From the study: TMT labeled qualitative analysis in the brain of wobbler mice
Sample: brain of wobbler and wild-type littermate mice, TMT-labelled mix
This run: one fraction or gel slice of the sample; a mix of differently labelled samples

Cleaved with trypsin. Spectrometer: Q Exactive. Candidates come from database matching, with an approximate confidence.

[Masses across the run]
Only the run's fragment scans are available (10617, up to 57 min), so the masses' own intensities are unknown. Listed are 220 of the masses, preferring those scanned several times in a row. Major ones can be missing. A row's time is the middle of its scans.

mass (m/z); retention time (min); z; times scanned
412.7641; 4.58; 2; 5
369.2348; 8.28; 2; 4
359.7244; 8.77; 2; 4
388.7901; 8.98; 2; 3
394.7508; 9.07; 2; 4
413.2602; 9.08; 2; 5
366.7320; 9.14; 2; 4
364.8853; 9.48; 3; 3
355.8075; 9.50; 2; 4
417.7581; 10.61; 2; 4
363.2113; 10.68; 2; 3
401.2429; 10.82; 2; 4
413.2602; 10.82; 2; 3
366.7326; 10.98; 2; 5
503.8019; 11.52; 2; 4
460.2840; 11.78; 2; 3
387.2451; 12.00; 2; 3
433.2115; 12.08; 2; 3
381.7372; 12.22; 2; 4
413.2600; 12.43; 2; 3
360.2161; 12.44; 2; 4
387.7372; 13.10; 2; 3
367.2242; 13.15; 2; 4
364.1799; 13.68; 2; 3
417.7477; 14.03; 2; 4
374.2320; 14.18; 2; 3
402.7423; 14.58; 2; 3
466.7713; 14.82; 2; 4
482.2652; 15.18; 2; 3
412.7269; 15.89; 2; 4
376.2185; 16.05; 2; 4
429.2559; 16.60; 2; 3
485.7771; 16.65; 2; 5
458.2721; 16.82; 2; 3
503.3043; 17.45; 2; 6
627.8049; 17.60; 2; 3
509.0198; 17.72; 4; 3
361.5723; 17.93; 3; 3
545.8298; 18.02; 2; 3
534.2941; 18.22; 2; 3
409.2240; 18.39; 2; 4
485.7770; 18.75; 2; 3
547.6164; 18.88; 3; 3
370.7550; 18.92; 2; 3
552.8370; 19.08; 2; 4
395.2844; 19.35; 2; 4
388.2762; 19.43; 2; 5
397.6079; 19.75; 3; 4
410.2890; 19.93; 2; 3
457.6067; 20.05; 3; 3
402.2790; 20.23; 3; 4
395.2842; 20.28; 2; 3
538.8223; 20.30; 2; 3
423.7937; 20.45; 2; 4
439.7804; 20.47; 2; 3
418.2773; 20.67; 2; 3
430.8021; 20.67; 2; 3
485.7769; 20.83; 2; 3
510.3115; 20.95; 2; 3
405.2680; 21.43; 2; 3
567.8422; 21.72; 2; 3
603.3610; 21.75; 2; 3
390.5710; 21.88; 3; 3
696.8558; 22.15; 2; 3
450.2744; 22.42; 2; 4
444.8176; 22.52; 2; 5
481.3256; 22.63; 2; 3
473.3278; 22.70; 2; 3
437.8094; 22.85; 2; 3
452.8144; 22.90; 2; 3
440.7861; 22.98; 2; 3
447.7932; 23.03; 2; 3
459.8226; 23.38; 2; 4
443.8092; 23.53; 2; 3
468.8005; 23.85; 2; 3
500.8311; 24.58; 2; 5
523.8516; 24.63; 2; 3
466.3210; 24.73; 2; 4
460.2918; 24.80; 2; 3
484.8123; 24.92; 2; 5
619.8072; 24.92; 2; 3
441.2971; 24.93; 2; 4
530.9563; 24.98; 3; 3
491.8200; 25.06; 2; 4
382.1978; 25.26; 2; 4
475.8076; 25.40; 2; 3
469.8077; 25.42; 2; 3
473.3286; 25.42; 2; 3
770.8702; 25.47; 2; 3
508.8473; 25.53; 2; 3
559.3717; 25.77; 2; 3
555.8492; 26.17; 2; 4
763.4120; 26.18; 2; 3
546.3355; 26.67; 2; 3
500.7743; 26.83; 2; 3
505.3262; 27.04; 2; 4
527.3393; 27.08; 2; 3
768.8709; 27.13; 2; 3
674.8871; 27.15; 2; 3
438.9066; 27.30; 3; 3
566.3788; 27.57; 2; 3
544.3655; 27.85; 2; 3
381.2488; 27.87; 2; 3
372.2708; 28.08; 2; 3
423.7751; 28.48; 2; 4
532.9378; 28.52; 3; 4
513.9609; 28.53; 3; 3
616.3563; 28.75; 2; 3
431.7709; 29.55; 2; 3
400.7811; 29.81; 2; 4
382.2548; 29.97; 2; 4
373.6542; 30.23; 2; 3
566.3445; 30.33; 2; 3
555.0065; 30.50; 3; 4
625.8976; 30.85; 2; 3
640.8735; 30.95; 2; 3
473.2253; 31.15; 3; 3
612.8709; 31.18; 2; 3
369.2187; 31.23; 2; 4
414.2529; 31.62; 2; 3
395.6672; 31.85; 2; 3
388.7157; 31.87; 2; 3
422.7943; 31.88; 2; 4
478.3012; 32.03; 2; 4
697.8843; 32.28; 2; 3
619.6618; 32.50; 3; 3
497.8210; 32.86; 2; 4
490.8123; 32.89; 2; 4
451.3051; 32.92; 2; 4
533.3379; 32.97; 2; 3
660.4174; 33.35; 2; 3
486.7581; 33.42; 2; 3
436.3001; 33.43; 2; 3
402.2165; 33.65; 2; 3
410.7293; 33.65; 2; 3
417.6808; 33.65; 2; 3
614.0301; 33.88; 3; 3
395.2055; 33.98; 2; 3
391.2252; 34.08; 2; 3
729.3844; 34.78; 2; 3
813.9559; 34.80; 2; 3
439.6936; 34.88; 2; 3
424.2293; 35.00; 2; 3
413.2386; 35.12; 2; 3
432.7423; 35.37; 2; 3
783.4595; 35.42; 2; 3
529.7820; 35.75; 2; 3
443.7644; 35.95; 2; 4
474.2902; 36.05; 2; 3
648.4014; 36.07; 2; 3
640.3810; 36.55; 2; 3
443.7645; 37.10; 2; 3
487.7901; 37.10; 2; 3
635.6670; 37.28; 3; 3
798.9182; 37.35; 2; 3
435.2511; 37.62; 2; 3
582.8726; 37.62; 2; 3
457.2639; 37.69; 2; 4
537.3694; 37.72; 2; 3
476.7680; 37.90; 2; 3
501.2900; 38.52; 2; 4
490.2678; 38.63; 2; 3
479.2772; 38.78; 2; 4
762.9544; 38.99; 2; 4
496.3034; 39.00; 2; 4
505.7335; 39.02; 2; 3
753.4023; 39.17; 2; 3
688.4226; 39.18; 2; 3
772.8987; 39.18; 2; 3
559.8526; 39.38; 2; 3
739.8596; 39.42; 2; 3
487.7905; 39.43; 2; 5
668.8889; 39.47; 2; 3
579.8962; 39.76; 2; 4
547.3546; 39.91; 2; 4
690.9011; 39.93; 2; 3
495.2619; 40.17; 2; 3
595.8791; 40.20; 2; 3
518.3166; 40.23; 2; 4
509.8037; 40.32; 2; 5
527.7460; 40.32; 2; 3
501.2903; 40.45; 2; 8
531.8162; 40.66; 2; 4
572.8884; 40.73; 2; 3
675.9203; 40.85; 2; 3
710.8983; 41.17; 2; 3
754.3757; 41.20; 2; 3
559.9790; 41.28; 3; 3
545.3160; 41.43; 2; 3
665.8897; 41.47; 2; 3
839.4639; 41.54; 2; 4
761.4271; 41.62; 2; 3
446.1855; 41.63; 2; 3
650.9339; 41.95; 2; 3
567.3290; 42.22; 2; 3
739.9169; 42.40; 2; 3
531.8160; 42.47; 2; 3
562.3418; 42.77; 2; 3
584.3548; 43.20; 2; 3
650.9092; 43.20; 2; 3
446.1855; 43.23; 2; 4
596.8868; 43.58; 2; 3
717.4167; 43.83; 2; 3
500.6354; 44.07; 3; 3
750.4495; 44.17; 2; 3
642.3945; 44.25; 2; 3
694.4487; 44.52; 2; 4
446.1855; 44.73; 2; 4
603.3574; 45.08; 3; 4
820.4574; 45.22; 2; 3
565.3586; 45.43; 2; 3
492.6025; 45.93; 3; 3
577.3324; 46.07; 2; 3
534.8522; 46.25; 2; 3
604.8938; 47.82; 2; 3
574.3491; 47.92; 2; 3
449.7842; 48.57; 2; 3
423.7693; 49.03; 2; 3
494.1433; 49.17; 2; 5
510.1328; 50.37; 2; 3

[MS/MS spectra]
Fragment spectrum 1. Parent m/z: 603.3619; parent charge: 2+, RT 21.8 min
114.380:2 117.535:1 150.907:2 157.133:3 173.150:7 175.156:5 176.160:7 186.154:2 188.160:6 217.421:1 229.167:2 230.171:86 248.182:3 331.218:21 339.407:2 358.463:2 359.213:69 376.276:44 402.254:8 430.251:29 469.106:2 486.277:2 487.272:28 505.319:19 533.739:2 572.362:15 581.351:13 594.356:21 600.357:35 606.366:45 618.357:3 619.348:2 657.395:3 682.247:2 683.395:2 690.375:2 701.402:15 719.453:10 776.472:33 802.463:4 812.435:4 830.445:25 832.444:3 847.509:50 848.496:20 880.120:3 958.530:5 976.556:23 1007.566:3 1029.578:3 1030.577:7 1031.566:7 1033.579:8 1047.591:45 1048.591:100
Fragment annotation:
cleaved tag 230.171
b1 359.213
y6 847.509
y3 606.366
y1 376.276
b4 600.357
y5 776.472
b2 430.251
b3 487.272
b6 830.445
a1 331.218
parent-H2O(2+) 594.356
y2 505.319
a4 572.362
b5 701.402
y4 719.453
a2 402.254
b6-H2O 812.435
b5-H2O 683.395
What it could be:
  (tmt)-EAGITEK(tmt) (99%)
Source protein: Triosephosphate isomerase (Tpi1, P17751)

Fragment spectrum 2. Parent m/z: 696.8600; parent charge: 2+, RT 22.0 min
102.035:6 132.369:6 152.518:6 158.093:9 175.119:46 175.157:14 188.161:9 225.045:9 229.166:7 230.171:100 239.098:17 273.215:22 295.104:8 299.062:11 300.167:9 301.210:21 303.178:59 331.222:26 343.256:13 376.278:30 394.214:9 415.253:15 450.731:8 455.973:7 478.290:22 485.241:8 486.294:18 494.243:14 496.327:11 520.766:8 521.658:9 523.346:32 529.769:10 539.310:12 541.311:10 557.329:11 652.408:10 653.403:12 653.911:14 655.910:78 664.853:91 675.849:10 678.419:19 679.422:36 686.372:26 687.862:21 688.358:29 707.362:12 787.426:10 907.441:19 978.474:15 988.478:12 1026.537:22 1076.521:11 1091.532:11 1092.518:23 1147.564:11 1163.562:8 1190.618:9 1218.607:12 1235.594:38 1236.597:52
Fragment annotation:
cleaved tag 230.171
y1 175.119
parent-NH3(2+) 688.358
b5 686.372
y11 1092.518
a1 273.215
b1 301.210
parent-H2O(2+) 687.862
y9 907.441
b3 486.294
y10 978.474
b2 415.253
y7 707.362
b4-H2O 539.310
b8-NH3 988.478
b11 1218.607
b10 1147.564
b9 1076.521
b4 557.329
b6 787.426
a11 1190.618
y1-NH3 158.093
y3-NH3 300.167
What it could be:
  (tmt)-ANAAETMSAAAR (99%)
Source protein: Gamma-aminobutyric acid receptor subunit alpha-4 (Gabra4, Q9D6F4)

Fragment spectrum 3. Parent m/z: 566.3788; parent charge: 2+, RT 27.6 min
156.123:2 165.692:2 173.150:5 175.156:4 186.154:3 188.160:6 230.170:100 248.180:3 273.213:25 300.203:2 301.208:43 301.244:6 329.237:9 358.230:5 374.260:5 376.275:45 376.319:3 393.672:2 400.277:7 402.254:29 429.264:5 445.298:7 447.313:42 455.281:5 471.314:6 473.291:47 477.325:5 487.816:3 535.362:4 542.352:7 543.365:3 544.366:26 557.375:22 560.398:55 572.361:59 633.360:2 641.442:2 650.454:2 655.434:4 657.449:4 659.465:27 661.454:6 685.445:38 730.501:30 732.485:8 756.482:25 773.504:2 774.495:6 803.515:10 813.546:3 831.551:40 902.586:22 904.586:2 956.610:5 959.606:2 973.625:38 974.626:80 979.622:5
Fragment annotation:
cleaved tag 230.170
b4 572.361
y3 560.398
b3 473.291
y1 376.275
b1 301.208
y2 447.313
y6 831.551
b5 685.445
y5 730.501
b2 402.254
y4 659.465
a4 544.366
b6 756.482
a1 273.213
parent-H2O(2+) 557.375
a3 445.298
b3-H2O 455.281
a2 374.260
a5 657.449
y3-NH3 543.365
y6-H2O 813.546
What it could be:
  (tmt)-ATAVLAK(tmt) (99%)
Source protein: Ubiquitin-conjugating enzyme E2 variant 1 (Ube2v1, Q9CZY3)

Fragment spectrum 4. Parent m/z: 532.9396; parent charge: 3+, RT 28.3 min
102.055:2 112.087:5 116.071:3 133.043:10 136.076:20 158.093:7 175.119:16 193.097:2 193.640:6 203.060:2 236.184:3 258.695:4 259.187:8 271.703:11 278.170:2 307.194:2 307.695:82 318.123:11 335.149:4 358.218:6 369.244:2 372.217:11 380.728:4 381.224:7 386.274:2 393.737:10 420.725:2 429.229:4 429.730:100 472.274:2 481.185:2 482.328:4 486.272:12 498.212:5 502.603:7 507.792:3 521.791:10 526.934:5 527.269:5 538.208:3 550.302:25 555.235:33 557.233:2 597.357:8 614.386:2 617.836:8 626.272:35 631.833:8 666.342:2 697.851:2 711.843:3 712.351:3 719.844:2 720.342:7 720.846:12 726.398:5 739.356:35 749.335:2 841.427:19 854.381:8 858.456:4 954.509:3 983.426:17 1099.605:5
Fragment annotation:
b5(2+) 429.730
b3(2+) 307.695
y6 739.356
y5 626.272
y4 555.235
b8(2+) 550.302
immonium Y 136.076
b5-NH3 841.427
y8 983.426
y1 175.119
b6(2+) 486.272
y2-NH3 318.123
b4(2+) 372.217
b7(2+) 521.791
immonium C(cam) 133.043
b9(2+) 631.833
b3-NH3 597.357
y7 854.381
y1-NH3 158.093
b1(2+) 193.640
parent-NH3(3+) 527.269
y3 498.212
immonium R-NH3 112.087
b8 1099.605
b4-NH3 726.398
parent-H2O(3+) 526.934
b5 858.456
y2 335.149
b2-NH3 482.328
y4-NH3 538.208
b10(2+) 13C 712.351
b6-NH3 954.509
b10(2+) 711.843
immonium E 102.055
b3 614.386
b1 386.274
y3-NH3 481.185
b5-H2O(2+) 420.725
What it could be:
  (tmt)-RLDEDLAGYC(cam)R (99%)
Source protein: 2',3'-cyclic-nucleotide 3'-phosphodiesterase (Cnp, P16330)

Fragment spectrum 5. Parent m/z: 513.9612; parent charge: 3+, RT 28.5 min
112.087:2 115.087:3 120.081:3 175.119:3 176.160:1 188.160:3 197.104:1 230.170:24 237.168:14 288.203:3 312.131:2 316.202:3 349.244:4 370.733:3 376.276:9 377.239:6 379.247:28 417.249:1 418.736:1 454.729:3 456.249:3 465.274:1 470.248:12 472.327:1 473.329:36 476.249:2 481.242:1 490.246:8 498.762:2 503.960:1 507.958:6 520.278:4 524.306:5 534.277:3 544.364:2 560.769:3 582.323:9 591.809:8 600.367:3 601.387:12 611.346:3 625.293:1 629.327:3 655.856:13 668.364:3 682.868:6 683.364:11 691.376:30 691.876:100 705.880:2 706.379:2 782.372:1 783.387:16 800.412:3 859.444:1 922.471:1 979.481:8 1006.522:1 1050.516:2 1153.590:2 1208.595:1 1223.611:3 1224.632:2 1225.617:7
Fragment annotation:
y2 473.329
y5(2+) 379.247
cleaved tag 230.170
b5 783.387
y2(2+) 237.168
y4 601.387
b6(2+) 470.248
y9(2+) 582.323
y1 376.276
b7-NH3(2+) 490.246
b7-NH3 979.481
b1 377.239
parent-H2O(3+) 507.958
b2 524.306
a1 349.244
b8(2+) 534.277
b4 668.364
y5-NH3(2+) 370.733
immonium F 120.081
b8-NH3 1050.516
y3 544.364
immonium R-NH3 112.087
b7(2+) 498.762
y7(2+) 465.274
b6-NH3 922.471
What it could be:
  (tmt)-FFSGDRGAPK(tmt) (99%)
Source protein: Isoform 4 of Myelin basic protein (Mbp, P04370-4) (or a close relative)

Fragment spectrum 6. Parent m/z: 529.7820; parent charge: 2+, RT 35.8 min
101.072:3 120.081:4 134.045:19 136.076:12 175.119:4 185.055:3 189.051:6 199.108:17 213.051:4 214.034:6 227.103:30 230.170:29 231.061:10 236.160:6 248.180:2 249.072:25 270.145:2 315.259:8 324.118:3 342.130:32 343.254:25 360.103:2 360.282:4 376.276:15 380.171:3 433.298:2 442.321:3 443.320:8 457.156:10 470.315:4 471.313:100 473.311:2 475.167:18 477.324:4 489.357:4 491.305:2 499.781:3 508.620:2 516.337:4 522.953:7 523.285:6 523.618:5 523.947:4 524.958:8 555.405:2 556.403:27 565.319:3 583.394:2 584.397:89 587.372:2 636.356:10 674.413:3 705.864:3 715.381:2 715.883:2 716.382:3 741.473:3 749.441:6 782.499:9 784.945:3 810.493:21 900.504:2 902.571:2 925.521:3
Fragment annotation:
b2 471.313
b3 584.397
PED internal 342.130
PE internal 227.103
cleaved tag 230.170
a3 556.403
b1 343.254
y2 249.072
b5 810.493
y1 134.045
y4 475.167
PE-CO internal 199.108
y4-H2O 457.156
y2-H2O 231.061
a5 782.499
a2 443.320
a1 315.259
immonium Q 101.072
PED-H2O internal 324.118
b6 925.521
y3-H2O 360.103
What it could be:
  (tmt)-IQLPEDD (95%)
Source protein: NADH dehydrogenase [ubiquinone] 1 beta subcomplex subunit 11, mitochondrial (Ndufb11, O09111)

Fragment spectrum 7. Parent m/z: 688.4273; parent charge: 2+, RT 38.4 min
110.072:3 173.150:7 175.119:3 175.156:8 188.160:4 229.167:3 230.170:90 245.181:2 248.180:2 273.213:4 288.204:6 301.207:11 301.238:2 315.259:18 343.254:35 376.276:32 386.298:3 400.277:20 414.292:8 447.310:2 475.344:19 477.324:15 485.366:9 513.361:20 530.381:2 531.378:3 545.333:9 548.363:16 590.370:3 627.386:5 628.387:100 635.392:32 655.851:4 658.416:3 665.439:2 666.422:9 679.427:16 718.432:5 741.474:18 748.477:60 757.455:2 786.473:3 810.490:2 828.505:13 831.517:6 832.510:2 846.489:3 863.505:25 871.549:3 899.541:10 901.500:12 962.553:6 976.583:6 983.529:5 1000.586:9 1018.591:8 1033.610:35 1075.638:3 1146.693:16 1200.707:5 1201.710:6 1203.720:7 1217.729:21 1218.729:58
Fragment annotation:
b4 628.387
cleaved tag 230.170
y5 748.477
y8 1033.610
b1 343.254
y4 635.392
y1 376.276
y6 863.505
b2 400.277
b3 513.361
a1 315.259
b5 741.474
y3 548.363
parent-H2O(2+) 679.427
y2 477.324
b6 828.505
b7 899.541
b8 1000.586
a3 485.366
y7 976.583
a7 871.549
b6-H2O 810.490
What it could be:
  (tmt)-LGLDISATK(tmt) (99%)
Source protein: Phenylalanine--tRNA ligase beta subunit (Farsb, Q9WUA2)

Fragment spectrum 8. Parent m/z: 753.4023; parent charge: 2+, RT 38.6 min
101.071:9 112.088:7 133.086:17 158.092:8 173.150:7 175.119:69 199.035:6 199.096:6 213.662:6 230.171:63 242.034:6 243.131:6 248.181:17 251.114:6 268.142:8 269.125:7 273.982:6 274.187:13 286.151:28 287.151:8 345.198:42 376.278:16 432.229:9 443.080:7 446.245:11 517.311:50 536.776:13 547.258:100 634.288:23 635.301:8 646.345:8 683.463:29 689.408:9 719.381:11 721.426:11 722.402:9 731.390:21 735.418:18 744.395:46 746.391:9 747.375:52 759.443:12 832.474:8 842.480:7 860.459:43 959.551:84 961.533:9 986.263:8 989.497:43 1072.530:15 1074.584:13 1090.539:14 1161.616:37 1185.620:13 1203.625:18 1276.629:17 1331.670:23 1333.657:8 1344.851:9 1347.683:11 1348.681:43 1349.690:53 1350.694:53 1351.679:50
Fragment annotation:
b3 547.258
y8 959.551
y1 175.119
cleaved tag 230.171
b5 747.375
y4 517.311
parent-H2O(2+) 744.395
b6 860.459
b7 989.497
b1 345.198
y10 1161.616
y2-NH3 286.151
b4 634.288
b9 1203.625
b8-H2O 1072.530
b8 1090.539
b9-H2O 1185.620
y9 1074.584
y6 759.443
a5 719.381
b2 432.229
immonium Q 101.071
y1-NH3 158.092
y5 646.345
immonium R-NH3 112.088
What it could be:
  (tmt)-DSDSILETLQR (99%)
Source protein: NADH dehydrogenase [ubiquinone] flavoprotein 2, mitochondrial (Ndufv2, Q9D6J6)

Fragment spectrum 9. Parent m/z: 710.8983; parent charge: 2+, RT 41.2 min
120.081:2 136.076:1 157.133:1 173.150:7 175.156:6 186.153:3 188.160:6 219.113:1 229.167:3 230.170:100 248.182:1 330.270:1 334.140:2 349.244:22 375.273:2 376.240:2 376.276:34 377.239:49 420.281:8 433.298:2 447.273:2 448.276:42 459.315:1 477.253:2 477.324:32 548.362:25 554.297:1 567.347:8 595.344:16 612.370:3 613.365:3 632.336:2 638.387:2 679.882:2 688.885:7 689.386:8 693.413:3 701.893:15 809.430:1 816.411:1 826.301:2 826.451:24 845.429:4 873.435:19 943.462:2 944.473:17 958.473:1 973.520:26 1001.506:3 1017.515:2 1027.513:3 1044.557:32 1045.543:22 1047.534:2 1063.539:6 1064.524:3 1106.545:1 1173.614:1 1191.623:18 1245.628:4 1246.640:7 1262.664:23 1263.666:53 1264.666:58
Fragment annotation:
cleaved tag 230.170
b1 377.239
b2 448.276
y1 376.276
y7 1044.557
y2 477.324
y6 973.520
y3 548.362
y5 826.451
a1 349.244
b5 873.435
b6 944.473
b3 595.344
parent-H2O(2+) 701.893
a2 420.281
a3 567.347
b7-H2O 1027.513
y4-H2O 693.413
AFD internal 334.140
immonium F 120.081
immonium Y 136.076
y2-H2O 459.315
y5-NH3 809.430
AF internal 219.113
What it could be:
  (tmt)-FAFDYATK(tmt) (99%)
Source protein: Isocitrate dehydrogenase [NAD] subunit, mitochondrial (Idh3b, Q91VA7)

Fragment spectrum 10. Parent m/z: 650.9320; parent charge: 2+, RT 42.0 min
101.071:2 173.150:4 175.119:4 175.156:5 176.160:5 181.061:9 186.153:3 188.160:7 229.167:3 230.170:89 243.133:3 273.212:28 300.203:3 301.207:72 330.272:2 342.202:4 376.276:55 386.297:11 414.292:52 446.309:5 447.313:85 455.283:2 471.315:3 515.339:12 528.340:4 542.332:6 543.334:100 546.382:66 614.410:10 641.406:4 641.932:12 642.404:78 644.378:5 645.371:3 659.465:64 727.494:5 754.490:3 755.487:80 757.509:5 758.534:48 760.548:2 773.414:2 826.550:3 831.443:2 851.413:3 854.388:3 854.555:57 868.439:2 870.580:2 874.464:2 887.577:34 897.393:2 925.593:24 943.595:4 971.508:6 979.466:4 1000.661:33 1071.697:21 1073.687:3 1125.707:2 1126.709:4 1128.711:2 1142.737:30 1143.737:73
Fragment annotation:
b3 543.334
cleaved tag 230.170
y2 447.313
b5 755.487
b4 642.404
b1 301.207
y3 546.382
y4 659.465
b6 854.555
y1 376.276
b2 414.292
y5 758.534
y6 887.577
y7 1000.661
a1 273.212
b7 925.593
parent-H2O(2+) 641.932
a3 515.339
a2 386.297
a4 614.410
a5 727.494
LEV internal 342.202
LE internal 243.133
What it could be:
  (tmt)-ALEVLVAK(tmt) (99%)
Source protein: Aldo-keto reductase family 1 member A1 (Akr1a1, Q9JII6)

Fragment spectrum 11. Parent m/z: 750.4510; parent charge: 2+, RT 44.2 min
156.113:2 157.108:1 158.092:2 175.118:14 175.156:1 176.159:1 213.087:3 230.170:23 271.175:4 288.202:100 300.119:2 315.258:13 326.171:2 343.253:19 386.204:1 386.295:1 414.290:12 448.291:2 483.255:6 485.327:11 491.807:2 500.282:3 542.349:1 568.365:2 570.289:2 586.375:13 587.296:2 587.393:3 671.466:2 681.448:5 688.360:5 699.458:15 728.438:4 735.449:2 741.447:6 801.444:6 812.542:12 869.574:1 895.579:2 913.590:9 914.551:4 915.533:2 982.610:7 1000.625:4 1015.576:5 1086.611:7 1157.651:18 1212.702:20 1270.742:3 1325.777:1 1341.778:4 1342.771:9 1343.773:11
Fragment annotation:
y2 288.202
cleaved tag 230.170
b10 1212.702
b1 343.253
y11 1157.651
b5 699.458
y1 175.118
b4 586.375
a1 315.258
b2 414.290
b6 812.542
b3 485.327
b7 913.590
y10 1086.611
b8-H2O 982.610
y4-NH3 483.255
parent-H2O(2+) 741.447
y7 801.444
y9 1015.576
b5-H2O 681.448
y6 688.360
y2-NH3 271.175
b8 1000.625
PD internal 213.087
y4 500.282
y1-NH3 158.092
b7-H2O 895.579
b4-H2O 568.365
PDL internal 326.171
a5 671.466
y5-NH3 570.289
SPD internal 300.119
a2 386.295
b11 1325.777
y1-H2O 157.108
y3-NH3 386.204
What it could be:
  (tmt)-IAATILTSPDLR (99%)
Source protein: Aspartate aminotransferase, mitochondrial (Got2, P05202)

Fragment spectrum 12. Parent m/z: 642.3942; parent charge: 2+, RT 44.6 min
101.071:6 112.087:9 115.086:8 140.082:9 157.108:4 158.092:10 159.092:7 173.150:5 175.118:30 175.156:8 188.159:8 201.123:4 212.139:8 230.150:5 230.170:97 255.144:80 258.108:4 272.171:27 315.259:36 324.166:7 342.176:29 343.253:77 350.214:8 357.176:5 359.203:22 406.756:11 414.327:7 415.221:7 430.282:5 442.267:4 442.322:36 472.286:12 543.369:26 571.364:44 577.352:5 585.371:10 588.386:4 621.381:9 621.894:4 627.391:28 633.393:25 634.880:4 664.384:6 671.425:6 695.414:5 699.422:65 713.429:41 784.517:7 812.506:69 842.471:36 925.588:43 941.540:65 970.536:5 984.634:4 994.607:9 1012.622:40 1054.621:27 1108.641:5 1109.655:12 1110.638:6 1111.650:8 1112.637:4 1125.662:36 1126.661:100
Fragment annotation:
cleaved tag 230.170
y2-NH3 255.144
b1 343.253
b5 812.506
y8 941.540
b4 699.422
b3 571.364
b6 925.588
y6 713.429
b7 1012.622
y7 842.471
a1 315.259
b2 442.322
y1 175.118
y3-NH3 342.176
y2 272.171
a3 543.369
parent-H2O(2+) 633.393
y3 359.203
y4 472.286
y5 585.371
y1-NH3 158.092
immonium R-NH3 112.087
b7-H2O 994.607
a2 414.327
a4 671.425
immonium Q 101.071
y6-H2O 695.414
VEQ internal 357.176
LS internal 201.123
EQ internal 258.108
y1-H2O 157.108
QLLS internal 442.267
What it could be:
  (tmt)-LVEQLLSPR (99%)
Source protein: Septin (Gm49601, A0A338P6R8)

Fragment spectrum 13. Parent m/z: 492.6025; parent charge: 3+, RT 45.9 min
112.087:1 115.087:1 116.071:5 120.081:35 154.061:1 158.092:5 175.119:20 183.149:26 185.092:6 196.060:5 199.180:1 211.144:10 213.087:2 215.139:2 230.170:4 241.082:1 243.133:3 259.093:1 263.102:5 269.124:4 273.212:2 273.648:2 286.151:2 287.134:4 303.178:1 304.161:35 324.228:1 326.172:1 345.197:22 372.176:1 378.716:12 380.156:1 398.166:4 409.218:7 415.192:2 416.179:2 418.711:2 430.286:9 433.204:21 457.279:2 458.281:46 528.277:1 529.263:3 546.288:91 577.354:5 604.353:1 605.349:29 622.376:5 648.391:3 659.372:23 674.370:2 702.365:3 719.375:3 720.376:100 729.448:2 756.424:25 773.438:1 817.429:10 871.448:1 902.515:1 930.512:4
Fragment annotation:
b4 720.376
y4 546.288
b2 458.281
y2 304.161
immonium F 120.081
b3 605.349
PI-CO internal 183.149
y6 756.424
y5 659.372
b1 345.197
y3 433.204
y1 175.119
y6(2+) 378.716
b5 817.429
PI internal 211.144
a2 430.286
DP-CO internal 185.092
a3 577.354
FD internal 263.102
y1-NH3 158.092
y2-NH3 287.134
b6 930.512
cleaved tag 230.170
IE internal 243.133
y4-NH3 529.263
b4-H2O 702.365
y3-H2O 415.192
IE-CO internal 215.139
DP internal 213.087
y4(2+) 273.648
y3-NH3 416.179
y2-H2O 286.151
immonium R-NH3 112.087
y7 871.448
a6 902.515
EE-H2O internal 241.082
PII internal 324.228
EE internal 259.093
DPI internal 326.172
IEE internal 372.176
y4-H2O 528.277
What it could be:
  (tmt)-DLFDPIIEER (99%)
Source protein: Creatine kinase B-type (Ckb, Q04447)

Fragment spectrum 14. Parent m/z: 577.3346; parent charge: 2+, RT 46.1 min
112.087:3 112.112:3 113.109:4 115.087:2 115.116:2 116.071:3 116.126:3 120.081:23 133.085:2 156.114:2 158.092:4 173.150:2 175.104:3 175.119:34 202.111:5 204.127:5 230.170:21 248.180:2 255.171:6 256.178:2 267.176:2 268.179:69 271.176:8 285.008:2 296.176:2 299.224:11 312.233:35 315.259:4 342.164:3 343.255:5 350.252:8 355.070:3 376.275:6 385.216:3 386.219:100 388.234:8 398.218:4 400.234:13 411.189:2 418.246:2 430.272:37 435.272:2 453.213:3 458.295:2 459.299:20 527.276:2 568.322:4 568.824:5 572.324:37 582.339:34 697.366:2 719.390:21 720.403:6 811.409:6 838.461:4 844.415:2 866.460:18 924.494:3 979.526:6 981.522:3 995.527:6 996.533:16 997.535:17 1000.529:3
Fragment annotation:
b3 572.324
y4 582.339
y1 175.119
immonium F 120.081
cleaved tag 230.170
b4 719.390
b5 866.460
y2-NH3 271.176
y6 811.409
parent-NH3(2+) 568.824
b1 343.255
a5 838.461
a1 315.259
y1-NH3 158.092
parent-H2O(2+) 568.322
immonium R-NH3 112.087
y3 435.272
y3-NH3 418.246
y5 697.366
What it could be:
  (tmt)-INDFFLR (99%)
Source protein: Inositol 1,4,5-trisphosphate-gated calcium channel ITPR1 (Itpr1, P11881)

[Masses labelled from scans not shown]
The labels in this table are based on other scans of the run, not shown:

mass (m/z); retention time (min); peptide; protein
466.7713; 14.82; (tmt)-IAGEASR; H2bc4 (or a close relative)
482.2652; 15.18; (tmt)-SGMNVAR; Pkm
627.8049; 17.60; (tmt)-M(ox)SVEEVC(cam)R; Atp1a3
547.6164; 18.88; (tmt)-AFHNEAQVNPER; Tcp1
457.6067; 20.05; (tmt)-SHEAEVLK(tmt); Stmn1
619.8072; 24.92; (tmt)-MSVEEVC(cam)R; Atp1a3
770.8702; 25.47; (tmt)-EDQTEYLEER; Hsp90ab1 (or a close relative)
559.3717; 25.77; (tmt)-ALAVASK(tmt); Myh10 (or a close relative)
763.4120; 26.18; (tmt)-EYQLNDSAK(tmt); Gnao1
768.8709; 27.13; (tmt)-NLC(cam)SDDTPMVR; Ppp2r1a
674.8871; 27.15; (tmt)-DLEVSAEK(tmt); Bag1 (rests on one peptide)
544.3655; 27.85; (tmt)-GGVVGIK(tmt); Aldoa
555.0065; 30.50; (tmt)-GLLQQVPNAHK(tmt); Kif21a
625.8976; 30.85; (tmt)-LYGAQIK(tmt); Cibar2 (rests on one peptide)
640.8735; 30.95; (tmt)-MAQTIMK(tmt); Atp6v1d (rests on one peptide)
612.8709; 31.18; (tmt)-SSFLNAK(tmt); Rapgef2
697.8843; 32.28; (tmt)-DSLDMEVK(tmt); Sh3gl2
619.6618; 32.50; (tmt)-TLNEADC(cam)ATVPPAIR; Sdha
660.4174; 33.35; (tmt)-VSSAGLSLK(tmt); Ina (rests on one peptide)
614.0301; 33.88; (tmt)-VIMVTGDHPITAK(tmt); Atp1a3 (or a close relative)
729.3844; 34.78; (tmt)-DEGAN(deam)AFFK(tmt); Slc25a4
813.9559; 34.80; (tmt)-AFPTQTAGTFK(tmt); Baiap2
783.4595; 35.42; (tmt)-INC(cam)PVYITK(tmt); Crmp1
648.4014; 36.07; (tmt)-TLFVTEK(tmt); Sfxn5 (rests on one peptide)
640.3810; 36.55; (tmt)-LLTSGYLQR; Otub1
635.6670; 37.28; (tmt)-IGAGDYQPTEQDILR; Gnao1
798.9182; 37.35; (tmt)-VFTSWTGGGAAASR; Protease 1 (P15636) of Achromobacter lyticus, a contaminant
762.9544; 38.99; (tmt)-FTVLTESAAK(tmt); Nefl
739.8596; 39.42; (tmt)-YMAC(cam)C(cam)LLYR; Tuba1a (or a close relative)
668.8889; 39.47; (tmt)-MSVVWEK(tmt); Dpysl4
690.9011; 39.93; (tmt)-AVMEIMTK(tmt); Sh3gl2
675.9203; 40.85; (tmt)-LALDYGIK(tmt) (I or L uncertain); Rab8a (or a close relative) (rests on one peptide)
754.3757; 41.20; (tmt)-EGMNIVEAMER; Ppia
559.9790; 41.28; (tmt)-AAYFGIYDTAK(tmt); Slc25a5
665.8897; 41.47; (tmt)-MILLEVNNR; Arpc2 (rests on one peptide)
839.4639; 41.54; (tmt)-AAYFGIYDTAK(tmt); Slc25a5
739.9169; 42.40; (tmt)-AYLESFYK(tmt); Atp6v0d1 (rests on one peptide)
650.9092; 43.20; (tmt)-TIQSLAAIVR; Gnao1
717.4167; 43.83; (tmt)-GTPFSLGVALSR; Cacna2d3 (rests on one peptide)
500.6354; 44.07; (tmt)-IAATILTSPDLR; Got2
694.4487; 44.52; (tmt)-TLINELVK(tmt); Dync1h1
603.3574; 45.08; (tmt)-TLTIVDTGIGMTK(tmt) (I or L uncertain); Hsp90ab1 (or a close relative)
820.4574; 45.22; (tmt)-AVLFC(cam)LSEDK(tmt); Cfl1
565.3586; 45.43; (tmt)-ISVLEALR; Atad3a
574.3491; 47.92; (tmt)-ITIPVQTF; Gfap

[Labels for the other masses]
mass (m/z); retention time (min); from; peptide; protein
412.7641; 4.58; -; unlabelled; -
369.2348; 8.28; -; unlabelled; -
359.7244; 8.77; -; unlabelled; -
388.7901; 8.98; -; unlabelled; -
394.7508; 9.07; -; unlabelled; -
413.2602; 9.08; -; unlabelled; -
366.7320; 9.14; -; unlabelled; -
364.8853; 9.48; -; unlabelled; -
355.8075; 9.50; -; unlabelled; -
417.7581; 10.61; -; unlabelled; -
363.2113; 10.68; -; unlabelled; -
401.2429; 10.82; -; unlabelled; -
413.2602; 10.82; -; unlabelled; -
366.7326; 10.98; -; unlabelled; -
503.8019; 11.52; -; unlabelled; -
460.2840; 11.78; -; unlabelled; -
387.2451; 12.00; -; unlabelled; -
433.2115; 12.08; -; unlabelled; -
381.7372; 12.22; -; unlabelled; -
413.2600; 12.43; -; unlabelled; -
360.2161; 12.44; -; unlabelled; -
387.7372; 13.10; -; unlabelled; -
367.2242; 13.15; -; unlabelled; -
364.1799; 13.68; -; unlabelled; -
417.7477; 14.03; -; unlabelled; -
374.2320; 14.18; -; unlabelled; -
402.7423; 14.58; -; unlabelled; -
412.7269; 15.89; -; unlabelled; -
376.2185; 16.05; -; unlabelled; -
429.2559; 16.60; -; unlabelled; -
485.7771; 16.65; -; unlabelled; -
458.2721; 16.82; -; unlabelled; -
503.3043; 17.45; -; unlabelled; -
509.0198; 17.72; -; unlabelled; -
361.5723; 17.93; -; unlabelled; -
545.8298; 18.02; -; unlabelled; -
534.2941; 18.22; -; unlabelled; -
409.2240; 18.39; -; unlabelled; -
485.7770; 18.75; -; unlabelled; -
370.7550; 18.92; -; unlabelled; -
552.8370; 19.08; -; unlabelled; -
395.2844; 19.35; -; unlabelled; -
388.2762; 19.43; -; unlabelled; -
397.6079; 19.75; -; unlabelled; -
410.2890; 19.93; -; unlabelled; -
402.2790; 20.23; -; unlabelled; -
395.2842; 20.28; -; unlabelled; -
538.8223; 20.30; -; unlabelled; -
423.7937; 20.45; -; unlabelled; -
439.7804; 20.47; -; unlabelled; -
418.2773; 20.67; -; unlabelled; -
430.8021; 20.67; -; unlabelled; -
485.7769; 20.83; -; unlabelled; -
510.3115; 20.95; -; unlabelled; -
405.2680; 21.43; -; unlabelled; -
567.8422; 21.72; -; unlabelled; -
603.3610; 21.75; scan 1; (tmt)-EAGITEK(tmt); Tpi1
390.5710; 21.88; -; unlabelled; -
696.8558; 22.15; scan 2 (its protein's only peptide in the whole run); (tmt)-ANAAETMSAAAR; Gabra4 (rests on one peptide)
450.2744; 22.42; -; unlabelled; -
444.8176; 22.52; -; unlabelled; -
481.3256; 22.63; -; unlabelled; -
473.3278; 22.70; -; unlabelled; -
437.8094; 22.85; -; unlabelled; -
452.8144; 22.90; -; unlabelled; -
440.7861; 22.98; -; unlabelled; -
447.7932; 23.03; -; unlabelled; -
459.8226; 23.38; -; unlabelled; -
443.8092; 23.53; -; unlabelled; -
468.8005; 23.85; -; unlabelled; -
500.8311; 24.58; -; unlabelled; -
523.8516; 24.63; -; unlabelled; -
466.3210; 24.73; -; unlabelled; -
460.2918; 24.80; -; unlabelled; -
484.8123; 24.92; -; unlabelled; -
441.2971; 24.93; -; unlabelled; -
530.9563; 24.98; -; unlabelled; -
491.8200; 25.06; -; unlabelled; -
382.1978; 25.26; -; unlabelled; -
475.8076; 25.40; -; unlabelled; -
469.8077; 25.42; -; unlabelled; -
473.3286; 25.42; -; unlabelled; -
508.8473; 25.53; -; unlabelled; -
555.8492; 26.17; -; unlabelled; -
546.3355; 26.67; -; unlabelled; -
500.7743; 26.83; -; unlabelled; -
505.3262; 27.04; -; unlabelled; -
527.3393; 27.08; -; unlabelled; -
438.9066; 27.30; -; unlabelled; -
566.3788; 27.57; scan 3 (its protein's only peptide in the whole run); (tmt)-ATAVLAK(tmt); Ube2v1 (rests on one peptide)
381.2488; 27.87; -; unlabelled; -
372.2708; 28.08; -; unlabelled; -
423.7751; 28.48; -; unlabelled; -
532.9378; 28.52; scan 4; (tmt)-RLDEDLAGYC(cam)R; Cnp
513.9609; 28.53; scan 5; (tmt)-FFSGDRGAPK(tmt); Mbp (or a close relative)
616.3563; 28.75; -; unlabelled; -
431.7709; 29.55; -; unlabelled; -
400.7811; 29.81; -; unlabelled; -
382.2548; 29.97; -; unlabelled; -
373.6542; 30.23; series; likely an ethoxylated polymer, one of a series with steps of C2H4O; -
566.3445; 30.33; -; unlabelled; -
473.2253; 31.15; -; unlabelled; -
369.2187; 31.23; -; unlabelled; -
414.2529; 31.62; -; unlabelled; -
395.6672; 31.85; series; likely an ethoxylated polymer, one of a series with steps of C2H4O; -
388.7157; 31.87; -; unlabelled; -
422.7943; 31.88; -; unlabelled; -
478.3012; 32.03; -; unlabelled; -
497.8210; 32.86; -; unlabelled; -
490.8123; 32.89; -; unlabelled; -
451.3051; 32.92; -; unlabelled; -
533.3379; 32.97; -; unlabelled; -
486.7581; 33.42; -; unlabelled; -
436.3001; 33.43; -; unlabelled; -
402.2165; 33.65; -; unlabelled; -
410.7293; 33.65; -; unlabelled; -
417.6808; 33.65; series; likely an ethoxylated polymer, one of a series with steps of C2H4O; -
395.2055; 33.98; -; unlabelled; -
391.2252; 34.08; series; likely an ethoxylated polymer, one of a series with steps of C2H4O; -
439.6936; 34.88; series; likely an ethoxylated polymer, one of a series with steps of C2H4O; -
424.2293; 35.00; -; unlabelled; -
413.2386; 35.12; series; likely an ethoxylated polymer, one of a series with steps of C2H4O; -
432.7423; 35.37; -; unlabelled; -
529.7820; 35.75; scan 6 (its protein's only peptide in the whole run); (tmt)-IQLPEDD; Ndufb11 (rests on one peptide)
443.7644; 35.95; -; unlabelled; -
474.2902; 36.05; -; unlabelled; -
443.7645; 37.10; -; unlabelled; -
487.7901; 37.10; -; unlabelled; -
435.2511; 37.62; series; likely an ethoxylated polymer, one of a series with steps of C2H4O; -
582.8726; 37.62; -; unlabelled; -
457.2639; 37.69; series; likely an ethoxylated polymer, one of a series with steps of C2H4O; -
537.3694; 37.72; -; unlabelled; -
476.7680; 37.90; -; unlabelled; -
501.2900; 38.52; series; likely an ethoxylated polymer, one of a series with steps of C2H4O; -
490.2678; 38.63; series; likely an ethoxylated polymer, one of a series with steps of C2H4O; -
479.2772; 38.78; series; likely an ethoxylated polymer, one of a series with steps of C2H4O; -
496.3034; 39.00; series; likely an ethoxylated polymer, one of a series with steps of C2H4O; -
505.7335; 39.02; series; likely an ethoxylated polymer, one of a series with steps of C2H4O; -
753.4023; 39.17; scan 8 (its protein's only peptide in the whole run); (tmt)-DSDSILETLQR; Ndufv2 (rests on one peptide)
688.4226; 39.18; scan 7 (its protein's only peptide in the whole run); (tmt)-LGLDISATK(tmt); Farsb (rests on one peptide)
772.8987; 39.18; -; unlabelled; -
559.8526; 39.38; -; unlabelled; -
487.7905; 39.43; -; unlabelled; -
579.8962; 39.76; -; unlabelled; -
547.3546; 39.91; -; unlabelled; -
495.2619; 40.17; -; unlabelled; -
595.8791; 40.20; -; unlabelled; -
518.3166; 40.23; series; likely an ethoxylated polymer, one of a series with steps of C2H4O; -
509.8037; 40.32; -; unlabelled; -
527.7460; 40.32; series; likely an ethoxylated polymer, one of a series with steps of C2H4O; -
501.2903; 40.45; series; likely an ethoxylated polymer, one of a series with steps of C2H4O; -
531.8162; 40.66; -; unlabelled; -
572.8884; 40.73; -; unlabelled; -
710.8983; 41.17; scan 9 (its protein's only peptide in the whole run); (tmt)-FAFDYATK(tmt); Idh3b (rests on one peptide)
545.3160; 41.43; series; likely an ethoxylated polymer, one of a series with steps of C2H4O; -
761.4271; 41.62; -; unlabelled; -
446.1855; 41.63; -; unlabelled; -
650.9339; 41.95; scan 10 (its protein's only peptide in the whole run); (tmt)-ALEVLVAK(tmt); Akr1a1 (rests on one peptide)
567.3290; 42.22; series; likely an ethoxylated polymer, one of a series with steps of C2H4O; -
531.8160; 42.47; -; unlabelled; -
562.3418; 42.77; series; likely an ethoxylated polymer, one of a series with steps of C2H4O; -
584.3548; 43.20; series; likely an ethoxylated polymer, one of a series with steps of C2H4O; -
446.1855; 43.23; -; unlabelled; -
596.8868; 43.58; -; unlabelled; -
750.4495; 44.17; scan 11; (tmt)-IAATILTSPDLR; Got2
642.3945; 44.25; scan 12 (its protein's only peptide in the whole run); (tmt)-LVEQLLSPR; Septin (A0A338P6R8) (rests on one peptide)
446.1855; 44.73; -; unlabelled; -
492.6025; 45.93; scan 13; (tmt)-DLFDPIIEER; Ckb
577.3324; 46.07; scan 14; (tmt)-INDFFLR; Itpr1
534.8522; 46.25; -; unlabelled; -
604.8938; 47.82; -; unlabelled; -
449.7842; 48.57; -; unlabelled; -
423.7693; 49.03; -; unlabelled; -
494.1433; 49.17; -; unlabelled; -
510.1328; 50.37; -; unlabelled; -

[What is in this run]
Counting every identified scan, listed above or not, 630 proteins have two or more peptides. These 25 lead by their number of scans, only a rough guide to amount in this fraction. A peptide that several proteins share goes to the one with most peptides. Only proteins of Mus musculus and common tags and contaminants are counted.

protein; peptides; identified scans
Tubulin alpha-1A chain (Tuba1a, P68369) (or a close relative); 12; 54
Tubulin beta-4B chain (Tubb4b, P68372) (or a close relative); 16; 45
Spectrin alpha chain, non-erythrocytic 1 (Sptan1, P16546); 17; 28
Dynamin-1 (Dnm1, P39053); 9; 28
Creatine kinase B-type (Ckb, Q04447); 4; 28
Spectrin beta chain, non-erythrocytic 1 (Sptbn1, Q62261); 15; 27
Glyceraldehyde-3-phosphate dehydrogenase (Gapdh, P16858); 9; 27
Sodium/potassium-transporting ATPase subunit alpha-3 (Atp1a3, Q6PIC6); 11; 25
Cytoplasmic dynein 1 heavy chain 1 (Dync1h1, Q9JHU4); 14; 21
Heat shock protein HSP 90-beta (Hsp90ab1, P11499); 8; 19
Microtubule-associated protein 2 (Map2, P20357); 11; 17
Actin, cytoplasmic 2 (Actg1, P63260) (or a close relative); 11; 16
Fructose-bisphosphate aldolase A (Aldoa, P05064); 11; 16
Guanine nucleotide-binding protein G(o) subunit alpha (Gnao1, P18872); 7; 16
Neurofilament light polypeptide (Nefl, P08551); 7; 15
Solute carrier family 25 member 3 (Slc25a3, Q8VEM8); 7; 15
Dihydropyrimidinase-related protein 1 (Crmp1, P97427); 8; 14
Vesicle-fusing ATPase (Nsf, P46460); 4; 13
Plectin (Plec, Q9QXS1); 12; 12
Microtubule-associated protein 1A (Map1a, Q9QYR6); 7; 12
Succinate dehydrogenase [ubiquinone] flavoprotein subunit, mitochondrial (Sdha, Q8K2B3); 7; 12
2',3'-cyclic-nucleotide 3'-phosphodiesterase (Cnp, P16330); 6; 12
Alpha-actinin-1 (Actn1, Q7TPR4); 5; 12
Elongation factor 1-alpha 1 (Eef1a1, P10126); 4; 12
Beta-galactosidase (lacZ, P00722, Escherichia coli); 8; 11